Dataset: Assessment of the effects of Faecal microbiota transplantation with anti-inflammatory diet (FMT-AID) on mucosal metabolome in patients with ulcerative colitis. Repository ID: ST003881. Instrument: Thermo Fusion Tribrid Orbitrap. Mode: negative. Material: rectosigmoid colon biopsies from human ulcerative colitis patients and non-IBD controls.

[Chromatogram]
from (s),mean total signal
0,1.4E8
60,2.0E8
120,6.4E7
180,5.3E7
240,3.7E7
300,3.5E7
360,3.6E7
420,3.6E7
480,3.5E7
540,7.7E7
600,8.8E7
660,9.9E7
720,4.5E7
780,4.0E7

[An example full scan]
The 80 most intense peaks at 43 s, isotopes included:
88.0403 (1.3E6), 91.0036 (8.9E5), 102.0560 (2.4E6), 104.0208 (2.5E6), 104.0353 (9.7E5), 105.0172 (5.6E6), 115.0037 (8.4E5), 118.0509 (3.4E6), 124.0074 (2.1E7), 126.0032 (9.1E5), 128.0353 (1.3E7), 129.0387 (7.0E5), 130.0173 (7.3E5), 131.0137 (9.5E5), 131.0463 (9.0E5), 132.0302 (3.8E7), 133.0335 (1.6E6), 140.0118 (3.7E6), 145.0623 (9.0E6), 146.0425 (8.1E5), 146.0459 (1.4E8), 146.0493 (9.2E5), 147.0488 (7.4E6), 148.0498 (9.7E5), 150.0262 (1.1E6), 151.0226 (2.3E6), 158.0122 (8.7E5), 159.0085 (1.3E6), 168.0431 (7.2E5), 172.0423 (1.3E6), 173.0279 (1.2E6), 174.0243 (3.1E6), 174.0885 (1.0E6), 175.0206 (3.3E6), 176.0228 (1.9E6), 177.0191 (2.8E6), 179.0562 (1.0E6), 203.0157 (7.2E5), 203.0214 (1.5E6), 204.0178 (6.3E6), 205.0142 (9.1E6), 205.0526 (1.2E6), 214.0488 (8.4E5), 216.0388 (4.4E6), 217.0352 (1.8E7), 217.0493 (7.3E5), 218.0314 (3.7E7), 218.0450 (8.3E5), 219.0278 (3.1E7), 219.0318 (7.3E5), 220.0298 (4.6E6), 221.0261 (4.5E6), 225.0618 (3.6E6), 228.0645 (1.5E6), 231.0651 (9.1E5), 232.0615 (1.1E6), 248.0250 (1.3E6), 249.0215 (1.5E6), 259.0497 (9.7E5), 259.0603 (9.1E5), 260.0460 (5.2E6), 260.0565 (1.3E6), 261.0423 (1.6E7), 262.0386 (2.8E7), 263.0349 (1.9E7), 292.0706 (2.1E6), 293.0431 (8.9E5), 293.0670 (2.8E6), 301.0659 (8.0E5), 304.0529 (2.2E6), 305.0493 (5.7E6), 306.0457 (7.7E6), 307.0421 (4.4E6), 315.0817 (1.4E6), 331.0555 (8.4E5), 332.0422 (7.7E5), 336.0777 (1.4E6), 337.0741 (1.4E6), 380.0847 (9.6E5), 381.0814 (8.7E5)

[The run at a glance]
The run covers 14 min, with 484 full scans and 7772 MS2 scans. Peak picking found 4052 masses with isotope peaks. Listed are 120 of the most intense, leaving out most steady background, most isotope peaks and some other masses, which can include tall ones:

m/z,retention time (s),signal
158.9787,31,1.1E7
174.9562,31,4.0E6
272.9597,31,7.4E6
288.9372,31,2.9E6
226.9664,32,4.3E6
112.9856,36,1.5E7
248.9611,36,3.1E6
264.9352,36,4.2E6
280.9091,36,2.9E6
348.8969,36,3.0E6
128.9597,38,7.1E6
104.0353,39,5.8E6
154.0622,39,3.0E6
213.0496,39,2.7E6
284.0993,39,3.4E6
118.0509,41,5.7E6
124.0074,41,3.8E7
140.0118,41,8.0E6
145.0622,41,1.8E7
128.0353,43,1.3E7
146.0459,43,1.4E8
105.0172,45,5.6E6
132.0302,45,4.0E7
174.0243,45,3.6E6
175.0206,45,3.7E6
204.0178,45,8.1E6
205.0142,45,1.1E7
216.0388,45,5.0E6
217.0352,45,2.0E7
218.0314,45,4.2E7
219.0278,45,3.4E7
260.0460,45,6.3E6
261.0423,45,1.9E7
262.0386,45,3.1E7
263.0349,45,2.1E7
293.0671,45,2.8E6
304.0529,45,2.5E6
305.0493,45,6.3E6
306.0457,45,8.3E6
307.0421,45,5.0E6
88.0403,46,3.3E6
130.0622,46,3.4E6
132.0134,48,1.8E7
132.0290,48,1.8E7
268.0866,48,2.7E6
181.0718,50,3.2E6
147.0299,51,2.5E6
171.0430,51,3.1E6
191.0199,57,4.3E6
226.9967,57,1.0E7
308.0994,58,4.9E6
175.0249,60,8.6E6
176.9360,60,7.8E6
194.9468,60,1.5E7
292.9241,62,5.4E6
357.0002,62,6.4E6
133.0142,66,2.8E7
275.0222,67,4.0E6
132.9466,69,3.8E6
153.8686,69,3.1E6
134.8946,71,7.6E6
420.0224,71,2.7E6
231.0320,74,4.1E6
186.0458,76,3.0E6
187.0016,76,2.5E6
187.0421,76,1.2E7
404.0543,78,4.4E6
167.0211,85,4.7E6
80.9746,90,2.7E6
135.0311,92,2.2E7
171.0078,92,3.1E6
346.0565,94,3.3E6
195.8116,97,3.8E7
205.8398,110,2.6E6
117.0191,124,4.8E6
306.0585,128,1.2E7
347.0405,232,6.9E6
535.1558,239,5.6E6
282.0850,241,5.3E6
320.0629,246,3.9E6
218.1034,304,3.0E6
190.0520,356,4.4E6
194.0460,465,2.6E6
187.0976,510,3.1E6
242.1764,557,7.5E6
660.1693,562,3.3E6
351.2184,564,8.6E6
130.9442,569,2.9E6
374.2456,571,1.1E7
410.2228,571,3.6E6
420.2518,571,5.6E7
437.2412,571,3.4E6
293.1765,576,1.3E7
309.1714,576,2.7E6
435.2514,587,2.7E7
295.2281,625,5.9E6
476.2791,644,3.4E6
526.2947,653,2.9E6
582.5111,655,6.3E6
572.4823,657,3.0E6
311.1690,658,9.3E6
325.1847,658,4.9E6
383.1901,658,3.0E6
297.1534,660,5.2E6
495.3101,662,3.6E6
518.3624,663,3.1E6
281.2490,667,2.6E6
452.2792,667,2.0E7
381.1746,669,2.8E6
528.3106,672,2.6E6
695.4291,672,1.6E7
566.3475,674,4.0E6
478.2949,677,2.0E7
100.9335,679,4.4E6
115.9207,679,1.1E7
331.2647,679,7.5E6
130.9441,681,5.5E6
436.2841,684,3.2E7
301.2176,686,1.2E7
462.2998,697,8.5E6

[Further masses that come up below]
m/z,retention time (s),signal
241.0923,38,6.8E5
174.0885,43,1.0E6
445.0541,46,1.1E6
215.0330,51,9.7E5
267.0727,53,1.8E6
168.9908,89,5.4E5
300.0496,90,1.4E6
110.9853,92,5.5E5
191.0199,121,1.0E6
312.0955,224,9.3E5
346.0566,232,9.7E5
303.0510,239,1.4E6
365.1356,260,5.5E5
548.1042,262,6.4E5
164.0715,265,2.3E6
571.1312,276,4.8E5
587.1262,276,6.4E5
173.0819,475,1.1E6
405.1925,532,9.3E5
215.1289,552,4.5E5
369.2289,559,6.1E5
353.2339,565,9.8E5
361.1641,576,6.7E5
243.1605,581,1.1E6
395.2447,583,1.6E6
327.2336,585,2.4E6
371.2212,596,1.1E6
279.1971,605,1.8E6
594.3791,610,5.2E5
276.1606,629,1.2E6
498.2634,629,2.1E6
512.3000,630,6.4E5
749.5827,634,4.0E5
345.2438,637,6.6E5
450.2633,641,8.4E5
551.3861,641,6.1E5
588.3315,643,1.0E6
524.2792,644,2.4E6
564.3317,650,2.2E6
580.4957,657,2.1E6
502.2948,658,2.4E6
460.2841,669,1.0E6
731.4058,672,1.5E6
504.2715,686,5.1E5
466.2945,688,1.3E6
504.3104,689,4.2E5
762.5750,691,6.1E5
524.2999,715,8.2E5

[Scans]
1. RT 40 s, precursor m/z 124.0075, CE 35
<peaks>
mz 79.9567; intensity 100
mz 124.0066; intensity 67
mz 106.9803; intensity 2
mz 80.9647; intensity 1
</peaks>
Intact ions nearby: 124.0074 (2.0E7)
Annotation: C2H7NO3S, seen as [M-H]-; assigned to Taurine, NCCS(=O)(=O)O. Likely class: Organic sulfonic acids and derivatives.
Possible structures for C2H7NO3S [M-H]- (probability): Taurine, NCCS(=O)(=O)O: 97%; none of these: 3%

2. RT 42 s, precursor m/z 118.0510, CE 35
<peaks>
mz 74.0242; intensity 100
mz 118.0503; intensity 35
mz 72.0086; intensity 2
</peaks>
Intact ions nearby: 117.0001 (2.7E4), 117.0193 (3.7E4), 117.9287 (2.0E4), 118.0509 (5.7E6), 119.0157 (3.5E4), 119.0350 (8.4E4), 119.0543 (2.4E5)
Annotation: C4H9NO3, seen as [M-H]-; assigned to threonine, CC(O)C(N)C(=O)O. Likely class: Carboxylic acids and derivatives.
Possible structures for C4H9NO3 [M-H]- (probability): threonine, CC(O)C(N)C(=O)O: 91%; none of these: 9%
Peaks: m/z 74.0242 C2H4NO2- glycinate; m/z 118.0503 C4H8NO3- precursor

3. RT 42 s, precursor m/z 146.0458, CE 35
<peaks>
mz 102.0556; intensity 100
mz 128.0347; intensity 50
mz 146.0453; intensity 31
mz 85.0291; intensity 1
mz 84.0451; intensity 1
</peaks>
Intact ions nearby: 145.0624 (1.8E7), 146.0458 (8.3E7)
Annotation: C5H9NO4, seen as [M-H]-; assigned to glutamic acid, NC(CCC(=O)O)C(=O)O. Likely class: Carboxylic acids and derivatives.
Possible structures for C5H9NO4 [M-H]- (probability): glutamic acid, NC(CCC(=O)O)C(=O)O: 96%; none of these: 4%
Peaks: m/z 102.0556 C4H8NO2- (loss of CO2); m/z 128.0347 C5H6NO3- (loss of H2O); m/z 146.0453 C5H8NO4- precursor

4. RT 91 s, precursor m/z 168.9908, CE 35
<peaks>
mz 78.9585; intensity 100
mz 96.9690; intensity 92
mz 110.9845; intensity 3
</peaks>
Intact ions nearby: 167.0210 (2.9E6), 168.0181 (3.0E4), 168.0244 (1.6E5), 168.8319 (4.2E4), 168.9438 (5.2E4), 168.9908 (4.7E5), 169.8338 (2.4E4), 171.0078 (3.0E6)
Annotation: Likely Dihydroxyacetone phosphate, O=C(CO)COP(=O)(O)O (C3H7O6P, [M-H]-).
Possible structures for C3H7O6P [M-H]- (probability): Dihydroxyacetone phosphate, O=C(CO)COP(=O)(O)O: 74%; none of these: 26%
Peaks: m/z 78.9585 O3P- metaphosphate; m/z 96.9690 H2O4P- dihydrogen phosphate

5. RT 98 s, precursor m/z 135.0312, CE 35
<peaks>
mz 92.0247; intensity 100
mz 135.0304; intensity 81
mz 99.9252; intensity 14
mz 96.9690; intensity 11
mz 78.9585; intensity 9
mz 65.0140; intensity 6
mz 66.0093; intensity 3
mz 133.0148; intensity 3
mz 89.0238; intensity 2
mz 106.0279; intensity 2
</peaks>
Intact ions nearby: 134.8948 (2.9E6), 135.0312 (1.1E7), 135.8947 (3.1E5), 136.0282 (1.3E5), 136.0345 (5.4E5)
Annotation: C5H4N4O, seen as [M-H]-. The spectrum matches Hypoxanthine, c12nc[nH]c1c(=O)nc[nH]2 (MSI level 2). Class: Organoheterocyclic compounds > Imidazopyrimidines.
Peaks: m/z 65.0140 C3HN2- (loss of C2H2N2O); m/z 92.0247 C4H2N3- (loss of HNCO); m/z 135.0304 C5H3N4O- precursor

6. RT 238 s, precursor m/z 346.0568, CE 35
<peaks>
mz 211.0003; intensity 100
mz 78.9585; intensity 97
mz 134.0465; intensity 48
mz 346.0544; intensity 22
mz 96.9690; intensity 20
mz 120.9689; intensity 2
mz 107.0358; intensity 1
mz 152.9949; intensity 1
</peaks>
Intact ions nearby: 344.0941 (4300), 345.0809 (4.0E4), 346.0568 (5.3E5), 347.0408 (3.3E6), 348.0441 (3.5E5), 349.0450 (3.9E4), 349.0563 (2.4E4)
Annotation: [M-H]-, C10H14N5O7P, Nc1ncnc2c1ncn2C1OC(CO)C(OP(=O)(O)O)C1O, 3'-AMP [level 2]. Belongs to Nucleosides, nucleotides, and analogues / Ribonucleoside 3'-phosphates.
Peaks: m/z 78.9585 O3P- metaphosphate; m/z 96.9690 H2O4P- dihydrogen phosphate; m/z 107.0358 C4H3N4-; m/z 120.9689 C2H2O4P-; m/z 134.0465 C5H4N5- deprotonated adenine; m/z 211.0003 C5H8O7P- (piece *C1OC(CO)C(OP(=O)(O)O)C1O); m/z 346.0544 C10H13N5O7P- precursor

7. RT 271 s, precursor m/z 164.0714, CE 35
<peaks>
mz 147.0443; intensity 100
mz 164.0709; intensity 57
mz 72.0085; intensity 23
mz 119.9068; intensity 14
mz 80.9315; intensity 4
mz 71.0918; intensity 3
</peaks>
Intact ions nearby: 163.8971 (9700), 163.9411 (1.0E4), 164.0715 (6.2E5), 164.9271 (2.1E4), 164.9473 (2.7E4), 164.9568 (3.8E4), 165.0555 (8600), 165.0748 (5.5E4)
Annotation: C9H11NO2, seen as [M-H]-; assigned to Phenylalanine, NC(Cc1ccccc1)C(=O)O.
Possible structures for C9H11NO2 [M-H]- (probability): Phenylalanine, NC(Cc1ccccc1)C(=O)O: 99%; none of these: 1%
Peaks: m/z 72.0085 C2H2NO2- (loss of C7H8); m/z 147.0443 C9H7O2- (loss of NH3); m/z 164.0709 C9H10NO2- precursor

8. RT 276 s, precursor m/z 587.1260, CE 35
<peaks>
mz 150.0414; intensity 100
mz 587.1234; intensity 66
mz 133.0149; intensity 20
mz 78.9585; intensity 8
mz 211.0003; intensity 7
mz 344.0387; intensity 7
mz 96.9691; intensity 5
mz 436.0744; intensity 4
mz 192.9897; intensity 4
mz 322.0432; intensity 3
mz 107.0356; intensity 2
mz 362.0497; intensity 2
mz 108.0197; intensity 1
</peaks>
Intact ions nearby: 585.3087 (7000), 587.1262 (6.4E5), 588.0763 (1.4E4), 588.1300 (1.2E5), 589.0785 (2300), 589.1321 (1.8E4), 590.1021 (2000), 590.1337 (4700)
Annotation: [M-H]- of C19H25N8O12P; a weak lead is Nc1ccn(C2OC(COP(=O)(O)OC3C(CO)OC(n4cnc5c(=O)[nH]c(N)nc54)C3O)C(O)C2O)c(=O)n1 or something close to it.
Possible structures for C19H25N8O12P [M-H]- (probability): Nc1ccn(C2OC(COP(=O)(O)OC3C(CO)OC(n4cnc5c(=O)[nH]c(N)nc54)C3O)C(O)C2O)c(=O)n1: 42%; Nc1ccn(C2OC(CO)C(OP(=O)(O)OCC3OC(n4cnc5c(=O)[nH]c(N)nc54)C(O)C3O)C2O)c(=O)n1: 24%; N=c1ccn(C2OC(CO)C(O)C2OP(=O)(O)OCC2OC(n3cnc4c(O)nc(=N)[nH]c43)C(O)C2O)c(O)n1: 8%; Nc1ccn(C2OC(COP(=O)(O)OC3C(O)C(CO)OC3n3cnc4c(=O)[nH]c(N)nc43)C(O)C2O)c(=O)n1: 4%; Nc1ccn(C2OC(COP(=O)(O)OCC3OC(n4cnc5c(=O)[nH]c(N)nc54)C(O)C3O)C(O)C2O)c(=O)n1: 4%; none of these: 18%
Peaks: m/z 78.9585 O3P-; m/z 96.9691 H2O4P-; m/z 150.0414 C5H4N5O-; m/z 211.0003 C5H8O7P-; m/z 587.1234 C19H24N8O12P- precursor

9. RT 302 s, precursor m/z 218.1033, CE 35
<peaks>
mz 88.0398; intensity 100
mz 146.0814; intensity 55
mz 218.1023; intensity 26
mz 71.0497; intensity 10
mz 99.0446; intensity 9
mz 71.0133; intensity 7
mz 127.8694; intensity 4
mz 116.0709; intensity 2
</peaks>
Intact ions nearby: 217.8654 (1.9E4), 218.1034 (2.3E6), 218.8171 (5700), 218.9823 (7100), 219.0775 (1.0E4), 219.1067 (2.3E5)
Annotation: [M-H]-, C9H17NO5, CC(C)(CO)C(O)C(=O)NCCC(=O)O, pantothenic acid [level 2].
Peaks: m/z 71.0133 C3H3O2-; m/z 71.0497 C4H7O- (piece *C(C)(C)CO); m/z 88.0398 C3H6NO2-; m/z 99.0446 C5H7O2-; m/z 116.0709 C5H10NO2-; m/z 146.0814 C6H12NO3- (piece *NC(=O)C(O)C(C)(C)CO); m/z 218.1023 C9H16NO5- precursor

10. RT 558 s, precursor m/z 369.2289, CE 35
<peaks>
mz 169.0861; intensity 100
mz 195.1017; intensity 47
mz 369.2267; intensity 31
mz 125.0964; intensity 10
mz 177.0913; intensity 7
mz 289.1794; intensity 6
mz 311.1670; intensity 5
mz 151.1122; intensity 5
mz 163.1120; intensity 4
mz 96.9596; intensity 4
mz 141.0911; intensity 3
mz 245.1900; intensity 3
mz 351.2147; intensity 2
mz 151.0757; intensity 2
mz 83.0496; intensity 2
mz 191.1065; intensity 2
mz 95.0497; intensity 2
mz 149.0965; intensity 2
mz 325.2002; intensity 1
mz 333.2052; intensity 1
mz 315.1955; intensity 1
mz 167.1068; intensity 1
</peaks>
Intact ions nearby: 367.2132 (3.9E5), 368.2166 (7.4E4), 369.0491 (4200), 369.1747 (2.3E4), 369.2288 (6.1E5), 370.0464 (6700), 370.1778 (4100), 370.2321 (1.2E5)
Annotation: Putatively TXB2 (C20H34O6, [M-H]-): CCCCCC(O)C=CC1OC(O)CC(O)C1CC=CCCCC(=O)O.
Peaks: m/z 125.0964 C8H13O- (piece *C=CC(O)CCCCC); m/z 141.0911 C8H13O2-; m/z 151.0757 C9H11O2-; m/z 151.1122 C10H15O-; m/z 163.1120 C11H15O-; m/z 167.1068 C10H15O2-; m/z 169.0861 C9H13O3-; m/z 177.0913 C11H13O2-; m/z 191.1065 C12H15O2-; m/z 195.1017 C11H15O3-; m/z 289.1794 C18H25O3-; m/z 369.2267 C20H33O6- precursor

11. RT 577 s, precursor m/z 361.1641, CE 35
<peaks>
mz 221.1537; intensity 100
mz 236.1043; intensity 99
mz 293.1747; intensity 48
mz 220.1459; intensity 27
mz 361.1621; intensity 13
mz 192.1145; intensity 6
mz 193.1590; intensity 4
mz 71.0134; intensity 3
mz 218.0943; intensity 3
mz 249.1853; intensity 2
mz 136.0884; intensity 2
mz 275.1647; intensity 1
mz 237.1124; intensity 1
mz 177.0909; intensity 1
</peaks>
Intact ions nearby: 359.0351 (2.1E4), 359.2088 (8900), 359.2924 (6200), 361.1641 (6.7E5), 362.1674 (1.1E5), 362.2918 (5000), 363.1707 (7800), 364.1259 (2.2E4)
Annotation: [M-H+HCOONa]- of C17H26O4; best candidate, uncertain: CC(C)(C)C1=CC(O)(CCC(=O)O)C=C(C(C)(C)C)C1=O. Another ion of the same compound would help confirm this.
Peaks: m/z 193.1590 C13H21O-; m/z 220.1459 C14H20O2-•; m/z 221.1537 C14H21O2-; m/z 236.1043 C13H16O4-•; m/z 293.1747 C17H25O4- (loss of CHNaO2); m/z 361.1621 C18H26NaO6- precursor

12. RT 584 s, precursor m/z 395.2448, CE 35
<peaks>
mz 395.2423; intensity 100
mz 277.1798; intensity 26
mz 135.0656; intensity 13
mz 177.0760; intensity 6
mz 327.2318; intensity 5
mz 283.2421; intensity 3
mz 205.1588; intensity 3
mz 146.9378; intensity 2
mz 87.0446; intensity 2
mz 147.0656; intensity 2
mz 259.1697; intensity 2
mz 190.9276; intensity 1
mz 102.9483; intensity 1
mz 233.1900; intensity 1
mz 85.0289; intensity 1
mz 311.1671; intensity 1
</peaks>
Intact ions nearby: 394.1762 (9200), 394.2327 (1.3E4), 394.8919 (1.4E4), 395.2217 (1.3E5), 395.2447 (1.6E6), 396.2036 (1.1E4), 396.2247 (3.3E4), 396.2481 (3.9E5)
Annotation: [M-H]- of C22H36O6; best candidate, uncertain: CC(C)(C)c1cc(CCC(=O)OCC(CO)(CO)CO)cc(C(C)(C)C)c1O.
Possible structures for C22H36O6 [M-H]- (probability): CC(C)(C)c1cc(CCC(=O)OCC(CO)(CO)CO)cc(C(C)(C)C)c1O: 64%; CCCCc1cc(CCC(=O)OCC(CO)(CO)CO)cc(CCCC)c1O: 5%; none of these: 31%
Peaks: m/z 87.0446 C4H7O2-; m/z 135.0656 C5H11O4-; m/z 147.0656 C6H11O4-; m/z 177.0760 C7H13O5-; m/z 205.1588 C14H21O-; m/z 233.1900 C16H25O-; m/z 259.1697 C17H23O2-; m/z 277.1798 C17H25O3-; m/z 283.2421 C21H31-; m/z 395.2423 C22H35O6- precursor

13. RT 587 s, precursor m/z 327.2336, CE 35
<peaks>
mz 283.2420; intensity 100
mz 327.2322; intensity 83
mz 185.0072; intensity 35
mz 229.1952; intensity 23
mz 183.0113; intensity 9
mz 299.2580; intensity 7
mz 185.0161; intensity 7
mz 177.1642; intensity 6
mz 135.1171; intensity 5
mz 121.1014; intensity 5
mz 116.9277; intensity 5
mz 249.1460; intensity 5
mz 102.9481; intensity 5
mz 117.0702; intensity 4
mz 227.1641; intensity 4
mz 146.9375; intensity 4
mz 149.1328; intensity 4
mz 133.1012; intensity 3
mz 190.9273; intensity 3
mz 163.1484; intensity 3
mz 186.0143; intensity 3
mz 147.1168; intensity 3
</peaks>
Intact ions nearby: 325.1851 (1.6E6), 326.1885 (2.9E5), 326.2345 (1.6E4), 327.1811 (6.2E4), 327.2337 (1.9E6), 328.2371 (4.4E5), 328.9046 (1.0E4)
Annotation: Lipid FA 22:6 (C22H32O2, [M-H]-); chains and positions are not fixed.
Peaks: m/z 117.0702 C9H9-; m/z 121.1014 C9H13-; m/z 135.1171 C10H15-; m/z 177.1642 C13H21-; m/z 229.1952 C17H25- (loss of C5H6O2); m/z 283.2420 C21H31- (loss of CO2); m/z 327.2322 C22H31O2- precursor

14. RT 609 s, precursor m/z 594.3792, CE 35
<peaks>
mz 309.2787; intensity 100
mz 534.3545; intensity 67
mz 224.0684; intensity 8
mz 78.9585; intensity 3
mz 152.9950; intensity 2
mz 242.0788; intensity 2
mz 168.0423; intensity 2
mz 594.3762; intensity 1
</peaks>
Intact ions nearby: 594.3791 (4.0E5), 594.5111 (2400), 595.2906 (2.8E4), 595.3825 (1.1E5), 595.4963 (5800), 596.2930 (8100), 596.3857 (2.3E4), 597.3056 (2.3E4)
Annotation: LPC 20:1, C28H56NO7P, [M+HCOO]-; lysophosphatidylcholine by its class-specific fragments.
Peaks: m/z 224.0684 C7H15NO5P-; m/z 309.2787 C20H37O2-; m/z 534.3545 C27H53NO7P- (loss of C2H4O2); m/z 594.3762 C29H57NO9P- precursor

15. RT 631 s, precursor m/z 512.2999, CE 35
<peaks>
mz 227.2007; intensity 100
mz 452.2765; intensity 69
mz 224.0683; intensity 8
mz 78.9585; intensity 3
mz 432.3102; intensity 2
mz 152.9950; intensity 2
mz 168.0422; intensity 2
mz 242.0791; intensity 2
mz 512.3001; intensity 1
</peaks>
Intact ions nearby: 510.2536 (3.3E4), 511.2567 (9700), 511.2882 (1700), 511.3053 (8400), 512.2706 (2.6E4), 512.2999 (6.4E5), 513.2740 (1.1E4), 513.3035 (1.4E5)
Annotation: lysophosphatidylcholine; LPC 14:0; C22H46NO7P; [M+HCOO]-.
Peaks: m/z 224.0683 C7H15NO5P-; m/z 227.2007 C14H27O2-; m/z 452.2765 C21H43NO7P- (loss of C2H4O2); m/z 512.3001 C23H47NO9P- precursor

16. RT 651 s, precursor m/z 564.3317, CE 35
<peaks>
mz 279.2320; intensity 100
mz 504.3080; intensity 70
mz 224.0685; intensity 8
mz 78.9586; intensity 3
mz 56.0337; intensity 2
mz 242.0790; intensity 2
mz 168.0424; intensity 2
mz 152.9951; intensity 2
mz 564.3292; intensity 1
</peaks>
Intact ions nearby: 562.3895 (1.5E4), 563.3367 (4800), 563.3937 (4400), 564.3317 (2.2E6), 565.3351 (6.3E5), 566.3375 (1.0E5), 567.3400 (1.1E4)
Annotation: Fragments are those of a lysophosphatidylcholine. Mass fits LPC 18:2, C26H50NO7P, as [M+HCOO]-.
Peaks: m/z 224.0685 C7H15NO5P-; m/z 279.2320 C18H31O2-; m/z 504.3080 C25H47NO7P- (loss of C2H4O2); m/z 564.3292 C27H51NO9P- precursor

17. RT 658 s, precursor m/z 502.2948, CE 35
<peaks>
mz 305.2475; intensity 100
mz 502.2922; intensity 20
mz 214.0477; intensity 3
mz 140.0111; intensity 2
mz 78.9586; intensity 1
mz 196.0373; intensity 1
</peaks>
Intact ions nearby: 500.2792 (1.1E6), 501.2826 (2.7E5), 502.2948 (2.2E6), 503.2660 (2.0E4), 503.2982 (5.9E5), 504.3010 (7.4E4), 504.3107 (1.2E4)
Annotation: Level 3: LPE 20:3 | C25H46NO7P | [M-H]-.
Peaks: m/z 305.2475 C20H33O2-; m/z 502.2922 C25H45NO7P- precursor

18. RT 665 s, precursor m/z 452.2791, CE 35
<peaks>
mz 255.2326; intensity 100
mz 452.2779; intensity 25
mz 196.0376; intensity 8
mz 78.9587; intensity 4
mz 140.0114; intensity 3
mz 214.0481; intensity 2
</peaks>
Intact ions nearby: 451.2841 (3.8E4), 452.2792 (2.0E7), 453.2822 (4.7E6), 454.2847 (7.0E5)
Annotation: Lipid: LPE 16:0 (C21H44NO7P, [M-H]-).
Peaks: m/z 78.9587 O3P-; m/z 196.0376 C5H11NO5P-; m/z 255.2326 C16H31O2-; m/z 452.2779 C21H43NO7P- precursor

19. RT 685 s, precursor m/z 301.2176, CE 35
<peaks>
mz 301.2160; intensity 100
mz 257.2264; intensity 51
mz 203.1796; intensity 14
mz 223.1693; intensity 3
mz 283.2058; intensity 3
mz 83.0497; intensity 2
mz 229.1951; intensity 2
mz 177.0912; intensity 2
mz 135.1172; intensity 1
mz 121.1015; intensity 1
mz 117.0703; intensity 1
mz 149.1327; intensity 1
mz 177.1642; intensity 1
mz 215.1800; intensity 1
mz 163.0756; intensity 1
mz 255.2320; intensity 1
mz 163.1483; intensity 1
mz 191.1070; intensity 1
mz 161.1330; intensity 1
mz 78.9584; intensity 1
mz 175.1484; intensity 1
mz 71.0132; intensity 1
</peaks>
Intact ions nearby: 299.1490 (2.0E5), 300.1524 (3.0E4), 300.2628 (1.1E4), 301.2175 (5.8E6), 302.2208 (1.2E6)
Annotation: C20H30O2, [M-H]-: FA 20:5 or an isomer (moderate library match).
Peaks: m/z 71.0132 C3H3O2-; m/z 83.0497 C5H7O-; m/z 203.1796 C15H23- (loss of C5H6O2); m/z 257.2264 C19H29- (loss of CO2); m/z 283.2058 C20H27O- (loss of H2O); m/z 301.2160 C20H29O2- precursor

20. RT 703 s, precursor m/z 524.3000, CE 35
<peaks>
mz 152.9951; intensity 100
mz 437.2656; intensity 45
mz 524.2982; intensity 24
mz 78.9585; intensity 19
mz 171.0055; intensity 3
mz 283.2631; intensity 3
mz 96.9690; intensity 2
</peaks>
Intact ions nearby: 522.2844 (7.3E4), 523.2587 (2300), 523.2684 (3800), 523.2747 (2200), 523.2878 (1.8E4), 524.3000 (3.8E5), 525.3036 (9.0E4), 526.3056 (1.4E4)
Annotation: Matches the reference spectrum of LPS 18:0: C24H48NO9P, ion [M-H]-. Branching and the place of the chain on the backbone are not determined. Class: lysophosphatidylserine.
Peaks: m/z 78.9585 O3P-; m/z 152.9951 C3H6O5P-; m/z 171.0055 C3H8O6P-; m/z 283.2631 C18H35O2-; m/z 437.2656 C21H42O7P- (loss of C3H5NO2); m/z 524.2982 C24H47NO9P- precursor

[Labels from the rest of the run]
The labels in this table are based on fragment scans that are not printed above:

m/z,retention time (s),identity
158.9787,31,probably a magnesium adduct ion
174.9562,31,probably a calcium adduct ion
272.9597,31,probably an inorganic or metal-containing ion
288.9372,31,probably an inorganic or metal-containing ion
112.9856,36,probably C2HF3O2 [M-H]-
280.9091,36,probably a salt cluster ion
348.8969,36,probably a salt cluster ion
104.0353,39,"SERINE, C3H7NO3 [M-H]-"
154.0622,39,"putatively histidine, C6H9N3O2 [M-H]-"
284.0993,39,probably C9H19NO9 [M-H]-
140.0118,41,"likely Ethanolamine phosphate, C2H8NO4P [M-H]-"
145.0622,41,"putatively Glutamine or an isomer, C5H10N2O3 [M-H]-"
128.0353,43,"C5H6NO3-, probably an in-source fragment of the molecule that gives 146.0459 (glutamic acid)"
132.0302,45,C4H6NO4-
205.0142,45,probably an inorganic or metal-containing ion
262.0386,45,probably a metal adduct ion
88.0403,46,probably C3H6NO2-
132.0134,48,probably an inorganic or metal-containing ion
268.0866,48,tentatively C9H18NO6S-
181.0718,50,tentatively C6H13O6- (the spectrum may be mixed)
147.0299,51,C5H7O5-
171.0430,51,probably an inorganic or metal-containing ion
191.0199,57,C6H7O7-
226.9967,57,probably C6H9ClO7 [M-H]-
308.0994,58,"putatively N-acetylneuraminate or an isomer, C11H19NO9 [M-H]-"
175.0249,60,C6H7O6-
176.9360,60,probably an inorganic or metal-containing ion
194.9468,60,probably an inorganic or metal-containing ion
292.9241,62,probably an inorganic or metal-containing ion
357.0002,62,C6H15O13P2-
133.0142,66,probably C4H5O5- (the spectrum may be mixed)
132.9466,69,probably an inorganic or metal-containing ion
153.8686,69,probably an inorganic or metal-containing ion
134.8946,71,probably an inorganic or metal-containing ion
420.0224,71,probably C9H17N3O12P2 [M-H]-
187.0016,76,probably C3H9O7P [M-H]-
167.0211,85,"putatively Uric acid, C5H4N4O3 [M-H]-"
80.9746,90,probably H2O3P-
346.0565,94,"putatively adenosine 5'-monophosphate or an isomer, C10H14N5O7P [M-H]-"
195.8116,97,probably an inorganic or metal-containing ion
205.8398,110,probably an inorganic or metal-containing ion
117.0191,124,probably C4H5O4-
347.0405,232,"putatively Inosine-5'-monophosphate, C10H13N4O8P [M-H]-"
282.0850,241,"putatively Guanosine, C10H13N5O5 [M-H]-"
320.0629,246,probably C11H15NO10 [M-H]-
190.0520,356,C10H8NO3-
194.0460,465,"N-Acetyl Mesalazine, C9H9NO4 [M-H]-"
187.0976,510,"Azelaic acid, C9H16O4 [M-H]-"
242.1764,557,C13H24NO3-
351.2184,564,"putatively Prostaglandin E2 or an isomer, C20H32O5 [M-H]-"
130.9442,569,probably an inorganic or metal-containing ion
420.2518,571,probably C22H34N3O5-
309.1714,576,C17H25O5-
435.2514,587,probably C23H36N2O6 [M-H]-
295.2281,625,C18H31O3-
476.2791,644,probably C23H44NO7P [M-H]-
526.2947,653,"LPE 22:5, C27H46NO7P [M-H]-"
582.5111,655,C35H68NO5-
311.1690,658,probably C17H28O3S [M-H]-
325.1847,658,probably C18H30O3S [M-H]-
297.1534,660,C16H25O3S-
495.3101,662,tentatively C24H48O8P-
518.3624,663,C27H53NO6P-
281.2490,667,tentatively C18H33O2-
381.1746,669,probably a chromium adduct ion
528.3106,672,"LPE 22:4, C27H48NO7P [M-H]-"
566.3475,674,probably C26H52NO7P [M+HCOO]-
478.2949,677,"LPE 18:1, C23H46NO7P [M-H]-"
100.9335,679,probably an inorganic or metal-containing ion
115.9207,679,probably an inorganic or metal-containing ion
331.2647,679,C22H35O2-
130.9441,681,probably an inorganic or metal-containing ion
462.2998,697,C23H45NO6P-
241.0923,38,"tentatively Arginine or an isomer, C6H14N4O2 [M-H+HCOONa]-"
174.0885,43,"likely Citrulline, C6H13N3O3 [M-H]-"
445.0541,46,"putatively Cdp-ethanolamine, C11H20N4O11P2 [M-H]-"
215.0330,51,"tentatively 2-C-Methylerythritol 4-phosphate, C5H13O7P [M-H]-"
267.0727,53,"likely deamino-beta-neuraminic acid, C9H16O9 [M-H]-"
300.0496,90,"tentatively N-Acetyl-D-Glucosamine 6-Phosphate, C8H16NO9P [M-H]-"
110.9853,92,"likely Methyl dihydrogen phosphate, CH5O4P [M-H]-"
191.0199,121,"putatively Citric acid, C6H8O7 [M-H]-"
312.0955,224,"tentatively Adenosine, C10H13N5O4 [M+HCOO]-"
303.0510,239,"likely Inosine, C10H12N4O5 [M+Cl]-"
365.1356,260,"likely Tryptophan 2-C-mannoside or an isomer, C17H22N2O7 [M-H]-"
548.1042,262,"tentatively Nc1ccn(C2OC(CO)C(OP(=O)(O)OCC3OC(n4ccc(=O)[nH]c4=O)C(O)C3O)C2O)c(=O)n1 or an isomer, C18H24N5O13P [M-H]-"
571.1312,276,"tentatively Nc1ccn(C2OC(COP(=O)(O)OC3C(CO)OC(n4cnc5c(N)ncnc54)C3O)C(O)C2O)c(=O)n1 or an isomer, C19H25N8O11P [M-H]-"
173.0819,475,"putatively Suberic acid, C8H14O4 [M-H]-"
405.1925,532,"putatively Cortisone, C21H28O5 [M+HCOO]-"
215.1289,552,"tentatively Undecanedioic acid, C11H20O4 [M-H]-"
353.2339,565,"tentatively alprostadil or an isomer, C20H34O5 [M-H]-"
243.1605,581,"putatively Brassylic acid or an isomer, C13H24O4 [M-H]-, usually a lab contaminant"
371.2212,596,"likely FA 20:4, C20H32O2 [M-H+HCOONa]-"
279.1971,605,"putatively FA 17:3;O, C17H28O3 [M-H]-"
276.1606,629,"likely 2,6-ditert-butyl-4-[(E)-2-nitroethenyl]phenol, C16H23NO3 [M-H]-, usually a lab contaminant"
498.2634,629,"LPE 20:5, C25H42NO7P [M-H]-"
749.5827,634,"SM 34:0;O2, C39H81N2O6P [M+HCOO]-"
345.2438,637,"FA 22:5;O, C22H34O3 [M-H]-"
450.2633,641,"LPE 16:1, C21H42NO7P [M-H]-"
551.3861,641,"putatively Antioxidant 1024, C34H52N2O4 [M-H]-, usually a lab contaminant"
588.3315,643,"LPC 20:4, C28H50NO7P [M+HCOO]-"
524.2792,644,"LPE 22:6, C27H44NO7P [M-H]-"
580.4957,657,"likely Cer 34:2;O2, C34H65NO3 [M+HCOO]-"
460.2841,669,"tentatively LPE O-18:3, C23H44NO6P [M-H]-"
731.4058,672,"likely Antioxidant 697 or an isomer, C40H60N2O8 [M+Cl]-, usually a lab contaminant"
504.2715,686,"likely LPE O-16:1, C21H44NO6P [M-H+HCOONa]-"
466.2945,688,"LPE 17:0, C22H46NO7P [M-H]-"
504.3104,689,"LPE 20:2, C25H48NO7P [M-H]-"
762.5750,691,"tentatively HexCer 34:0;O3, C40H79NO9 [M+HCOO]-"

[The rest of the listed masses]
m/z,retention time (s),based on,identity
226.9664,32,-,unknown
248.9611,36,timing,probably [2M+Na-2H]- of the molecule that gives 112.9856 (C2HF3O2)
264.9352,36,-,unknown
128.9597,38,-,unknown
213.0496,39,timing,probably [M-H+HCOONa]- of the molecule that gives 145.0622 (putatively Glutamine or an isomer)
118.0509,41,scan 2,"threonine, C4H9NO3 [M-H]-"
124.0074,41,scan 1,"Taurine, C2H7NO3S [M-H]-"
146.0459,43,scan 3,"glutamic acid, C5H9NO4 [M-H]-"
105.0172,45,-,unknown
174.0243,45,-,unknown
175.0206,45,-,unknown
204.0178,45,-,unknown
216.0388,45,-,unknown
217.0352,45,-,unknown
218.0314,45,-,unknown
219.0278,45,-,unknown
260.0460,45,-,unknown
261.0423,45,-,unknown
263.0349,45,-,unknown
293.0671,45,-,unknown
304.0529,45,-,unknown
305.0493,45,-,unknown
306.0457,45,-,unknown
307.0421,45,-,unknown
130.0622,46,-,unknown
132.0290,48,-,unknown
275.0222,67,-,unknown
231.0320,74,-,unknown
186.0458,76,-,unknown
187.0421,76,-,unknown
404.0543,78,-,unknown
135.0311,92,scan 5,"putatively Hypoxanthine, C5H4N4O [M-H]-"
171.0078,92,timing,probably [M+Cl]- of the molecule that gives 135.0311 (putatively Hypoxanthine)
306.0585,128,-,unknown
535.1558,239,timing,probably [2M-H]- of the molecule that gives 303.0510 (likely Inosine)
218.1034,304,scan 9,"putatively pantothenic acid, C9H17NO5 [M-H]-"
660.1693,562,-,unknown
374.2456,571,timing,probably [M-H]- of the molecule that gives 420.2518 (C21H33N3O3)
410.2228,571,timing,probably [M+Cl]- of the molecule that gives 420.2518 (C21H33N3O3)
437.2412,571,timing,probably [M+NO3]- of the molecule that gives 420.2518 (C21H33N3O3)
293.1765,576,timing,"probably [M-H]- of the molecule that gives 361.1641 (tentatively CC(C)(C)C1=CC(O)(CCC(=O)O)C=C(C(C)(C)C)C1=O), usually a lab contaminant"
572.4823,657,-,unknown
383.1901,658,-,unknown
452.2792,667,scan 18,"LPE 16:0, C21H44NO7P [M-H]-"
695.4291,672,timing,"probably [M-H]- of the molecule that gives 731.4058 (likely Antioxidant 697 or an isomer), usually a lab contaminant"
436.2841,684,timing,probably [M-H]- of the molecule that gives 504.2715 (likely LPE O-16:1)
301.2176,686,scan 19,"tentatively FA 20:5 or an isomer, C20H30O2 [M-H]-"
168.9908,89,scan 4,"likely Dihydroxyacetone phosphate, C3H7O6P [M-H]-"
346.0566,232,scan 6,"putatively 3'-AMP, C10H14N5O7P [M-H]-"
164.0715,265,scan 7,"Phenylalanine, C9H11NO2 [M-H]-"
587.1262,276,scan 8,"tentatively Nc1ccn(C2OC(COP(=O)(O)OC3C(CO)OC(n4cnc5c(=O)[nH]c(N)nc54)C3O)C(O)C2O)c(=O)n1 or an isomer, C19H25N8O12P [M-H]-"
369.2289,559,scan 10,"putatively TXB2, C20H34O6 [M-H]-"
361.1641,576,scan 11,"tentatively CC(C)(C)C1=CC(O)(CCC(=O)O)C=C(C(C)(C)C)C1=O, C17H26O4 [M-H+HCOONa]-, usually a lab contaminant"
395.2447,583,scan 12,"tentatively CC(C)(C)c1cc(CCC(=O)OCC(CO)(CO)CO)cc(C(C)(C)C)c1O, C22H36O6 [M-H]-, usually a lab contaminant"
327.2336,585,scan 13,"FA 22:6, C22H32O2 [M-H]-"
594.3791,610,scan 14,"LPC 20:1, C28H56NO7P [M+HCOO]-"
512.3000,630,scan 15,"LPC 14:0, C22H46NO7P [M+HCOO]-"
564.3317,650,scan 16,"LPC 18:2, C26H50NO7P [M+HCOO]-"
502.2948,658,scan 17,"LPE 20:3, C25H46NO7P [M-H]-"
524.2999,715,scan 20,"putatively LPS 18:0, C24H48NO9P [M-H]-"

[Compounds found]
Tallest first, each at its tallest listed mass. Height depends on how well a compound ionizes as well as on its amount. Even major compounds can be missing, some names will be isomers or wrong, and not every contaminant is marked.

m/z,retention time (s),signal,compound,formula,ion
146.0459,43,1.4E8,glutamic acid,C5H9NO4,[M-H]-
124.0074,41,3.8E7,Taurine,C2H7NO3S,[M-H]-
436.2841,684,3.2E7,likely LPE O-16:1,C21H44NO6P,probably [M-H]-
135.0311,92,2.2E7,putatively Hypoxanthine,C5H4N4O,[M-H]-
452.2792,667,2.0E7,LPE 16:0,C21H44NO7P,[M-H]-
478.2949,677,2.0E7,LPE 18:1,C23H46NO7P,[M-H]-
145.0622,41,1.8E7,putatively Glutamine or an isomer,C5H10N2O3,[M-H]-
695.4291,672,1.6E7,"likely Antioxidant 697 or an isomer, usually a lab contaminant",C40H60N2O8,probably [M-H]-
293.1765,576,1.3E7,"tentatively CC(C)(C)C1=CC(O)(CCC(=O)O)C=C(C(C)(C)C)C1=O, usually a lab contaminant",C17H26O4,probably [M-H]-
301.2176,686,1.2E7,tentatively FA 20:5 or an isomer,C20H30O2,[M-H]-
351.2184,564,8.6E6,putatively Prostaglandin E2 or an isomer,C20H32O5,[M-H]-
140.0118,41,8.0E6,likely Ethanolamine phosphate,C2H8NO4P,[M-H]-
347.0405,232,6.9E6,putatively Inosine-5'-monophosphate,C10H13N4O8P,[M-H]-
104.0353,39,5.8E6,SERINE,C3H7NO3,[M-H]-
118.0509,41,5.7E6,threonine,C4H9NO3,[M-H]-
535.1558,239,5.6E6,likely Inosine,C10H12N4O5,probably [2M-H]-
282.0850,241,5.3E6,putatively Guanosine,C10H13N5O5,[M-H]-
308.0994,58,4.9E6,putatively N-acetylneuraminate or an isomer,C11H19NO9,[M-H]-
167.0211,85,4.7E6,putatively Uric acid,C5H4N4O3,[M-H]-
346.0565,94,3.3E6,putatively adenosine 5'-monophosphate or an isomer,C10H14N5O7P,[M-H]-
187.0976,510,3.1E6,Azelaic acid,C9H16O4,[M-H]-
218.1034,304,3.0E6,putatively pantothenic acid,C9H17NO5,[M-H]-
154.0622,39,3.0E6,putatively histidine,C6H9N3O2,[M-H]-
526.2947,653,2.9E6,LPE 22:5,C27H46NO7P,[M-H]-
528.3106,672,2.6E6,LPE 22:4,C27H48NO7P,[M-H]-
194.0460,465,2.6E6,N-Acetyl Mesalazine,C9H9NO4,[M-H]-
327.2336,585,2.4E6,FA 22:6,C22H32O2,[M-H]-
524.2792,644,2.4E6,LPE 22:6,C27H44NO7P,[M-H]-
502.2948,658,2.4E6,LPE 20:3,C25H46NO7P,[M-H]-
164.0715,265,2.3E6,Phenylalanine,C9H11NO2,[M-H]-
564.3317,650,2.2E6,LPC 18:2,C26H50NO7P,[M+HCOO]-
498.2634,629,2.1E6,LPE 20:5,C25H42NO7P,[M-H]-
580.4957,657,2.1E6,likely Cer 34:2;O2,C34H65NO3,[M+HCOO]-
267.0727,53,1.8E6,likely deamino-beta-neuraminic acid,C9H16O9,[M-H]-
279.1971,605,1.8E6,putatively FA 17:3;O,C17H28O3,[M-H]-
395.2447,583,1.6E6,"tentatively CC(C)(C)c1cc(CCC(=O)OCC(CO)(CO)CO)cc(C(C)(C)C)c1O, usually a lab contaminant",C22H36O6,[M-H]-
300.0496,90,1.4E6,tentatively N-Acetyl-D-Glucosamine 6-Phosphate,C8H16NO9P,[M-H]-
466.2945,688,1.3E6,LPE 17:0,C22H46NO7P,[M-H]-
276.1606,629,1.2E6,"likely 2,6-ditert-butyl-4-[(E)-2-nitroethenyl]phenol, usually a lab contaminant",C16H23NO3,[M-H]-
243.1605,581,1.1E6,"putatively Brassylic acid or an isomer, usually a lab contaminant",C13H24O4,[M-H]-
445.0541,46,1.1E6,putatively Cdp-ethanolamine,C11H20N4O11P2,[M-H]-
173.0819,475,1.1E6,putatively Suberic acid,C8H14O4,[M-H]-
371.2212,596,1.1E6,likely FA 20:4,C20H32O2,[M-H+HCOONa]-
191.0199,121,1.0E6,putatively Citric acid,C6H8O7,[M-H]-
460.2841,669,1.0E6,tentatively LPE O-18:3,C23H44NO6P,[M-H]-
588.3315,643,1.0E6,LPC 20:4,C28H50NO7P,[M+HCOO]-
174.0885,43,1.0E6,likely Citrulline,C6H13N3O3,[M-H]-
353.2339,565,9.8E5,tentatively alprostadil or an isomer,C20H34O5,[M-H]-
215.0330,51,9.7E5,tentatively 2-C-Methylerythritol 4-phosphate,C5H13O7P,[M-H]-
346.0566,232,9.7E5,putatively 3'-AMP,C10H14N5O7P,[M-H]-
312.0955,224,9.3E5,tentatively Adenosine,C10H13N5O4,[M+HCOO]-
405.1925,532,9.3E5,putatively Cortisone,C21H28O5,[M+HCOO]-
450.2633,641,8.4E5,LPE 16:1,C21H42NO7P,[M-H]-
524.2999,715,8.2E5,putatively LPS 18:0,C24H48NO9P,[M-H]-
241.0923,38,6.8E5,tentatively Arginine or an isomer,C6H14N4O2,[M-H+HCOONa]-
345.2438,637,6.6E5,FA 22:5;O,C22H34O3,[M-H]-
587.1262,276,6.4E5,tentatively Nc1ccn(C2OC(COP(=O)(O)OC3C(CO)OC(n4cnc5c(=O)[nH]c(N)nc54)C3O)C(O)C2O)c(=O)n1 or an isomer,C19H25N8O12P,[M-H]-
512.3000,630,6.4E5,LPC 14:0,C22H46NO7P,[M+HCOO]-
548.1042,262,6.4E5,tentatively Nc1ccn(C2OC(CO)C(OP(=O)(O)OCC3OC(n4ccc(=O)[nH]c4=O)C(O)C3O)C2O)c(=O)n1 or an isomer,C18H24N5O13P,[M-H]-
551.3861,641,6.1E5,"putatively Antioxidant 1024, usually a lab contaminant",C34H52N2O4,[M-H]-
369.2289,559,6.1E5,putatively TXB2,C20H34O6,[M-H]-
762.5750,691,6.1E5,tentatively HexCer 34:0;O3,C40H79NO9,[M+HCOO]-
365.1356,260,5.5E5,likely Tryptophan 2-C-mannoside or an isomer,C17H22N2O7,[M-H]-
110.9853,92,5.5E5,likely Methyl dihydrogen phosphate,CH5O4P,[M-H]-
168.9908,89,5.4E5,likely Dihydroxyacetone phosphate,C3H7O6P,[M-H]-
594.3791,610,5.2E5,LPC 20:1,C28H56NO7P,[M+HCOO]-
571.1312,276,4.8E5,tentatively Nc1ccn(C2OC(COP(=O)(O)OC3C(CO)OC(n4cnc5c(N)ncnc54)C3O)C(O)C2O)c(=O)n1 or an isomer,C19H25N8O11P,[M-H]-
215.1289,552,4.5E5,tentatively Undecanedioic acid,C11H20O4,[M-H]-
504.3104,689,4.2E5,LPE 20:2,C25H48NO7P,[M-H]-
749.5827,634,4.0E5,SM 34:0;O2,C39H81N2O6P,[M+HCOO]-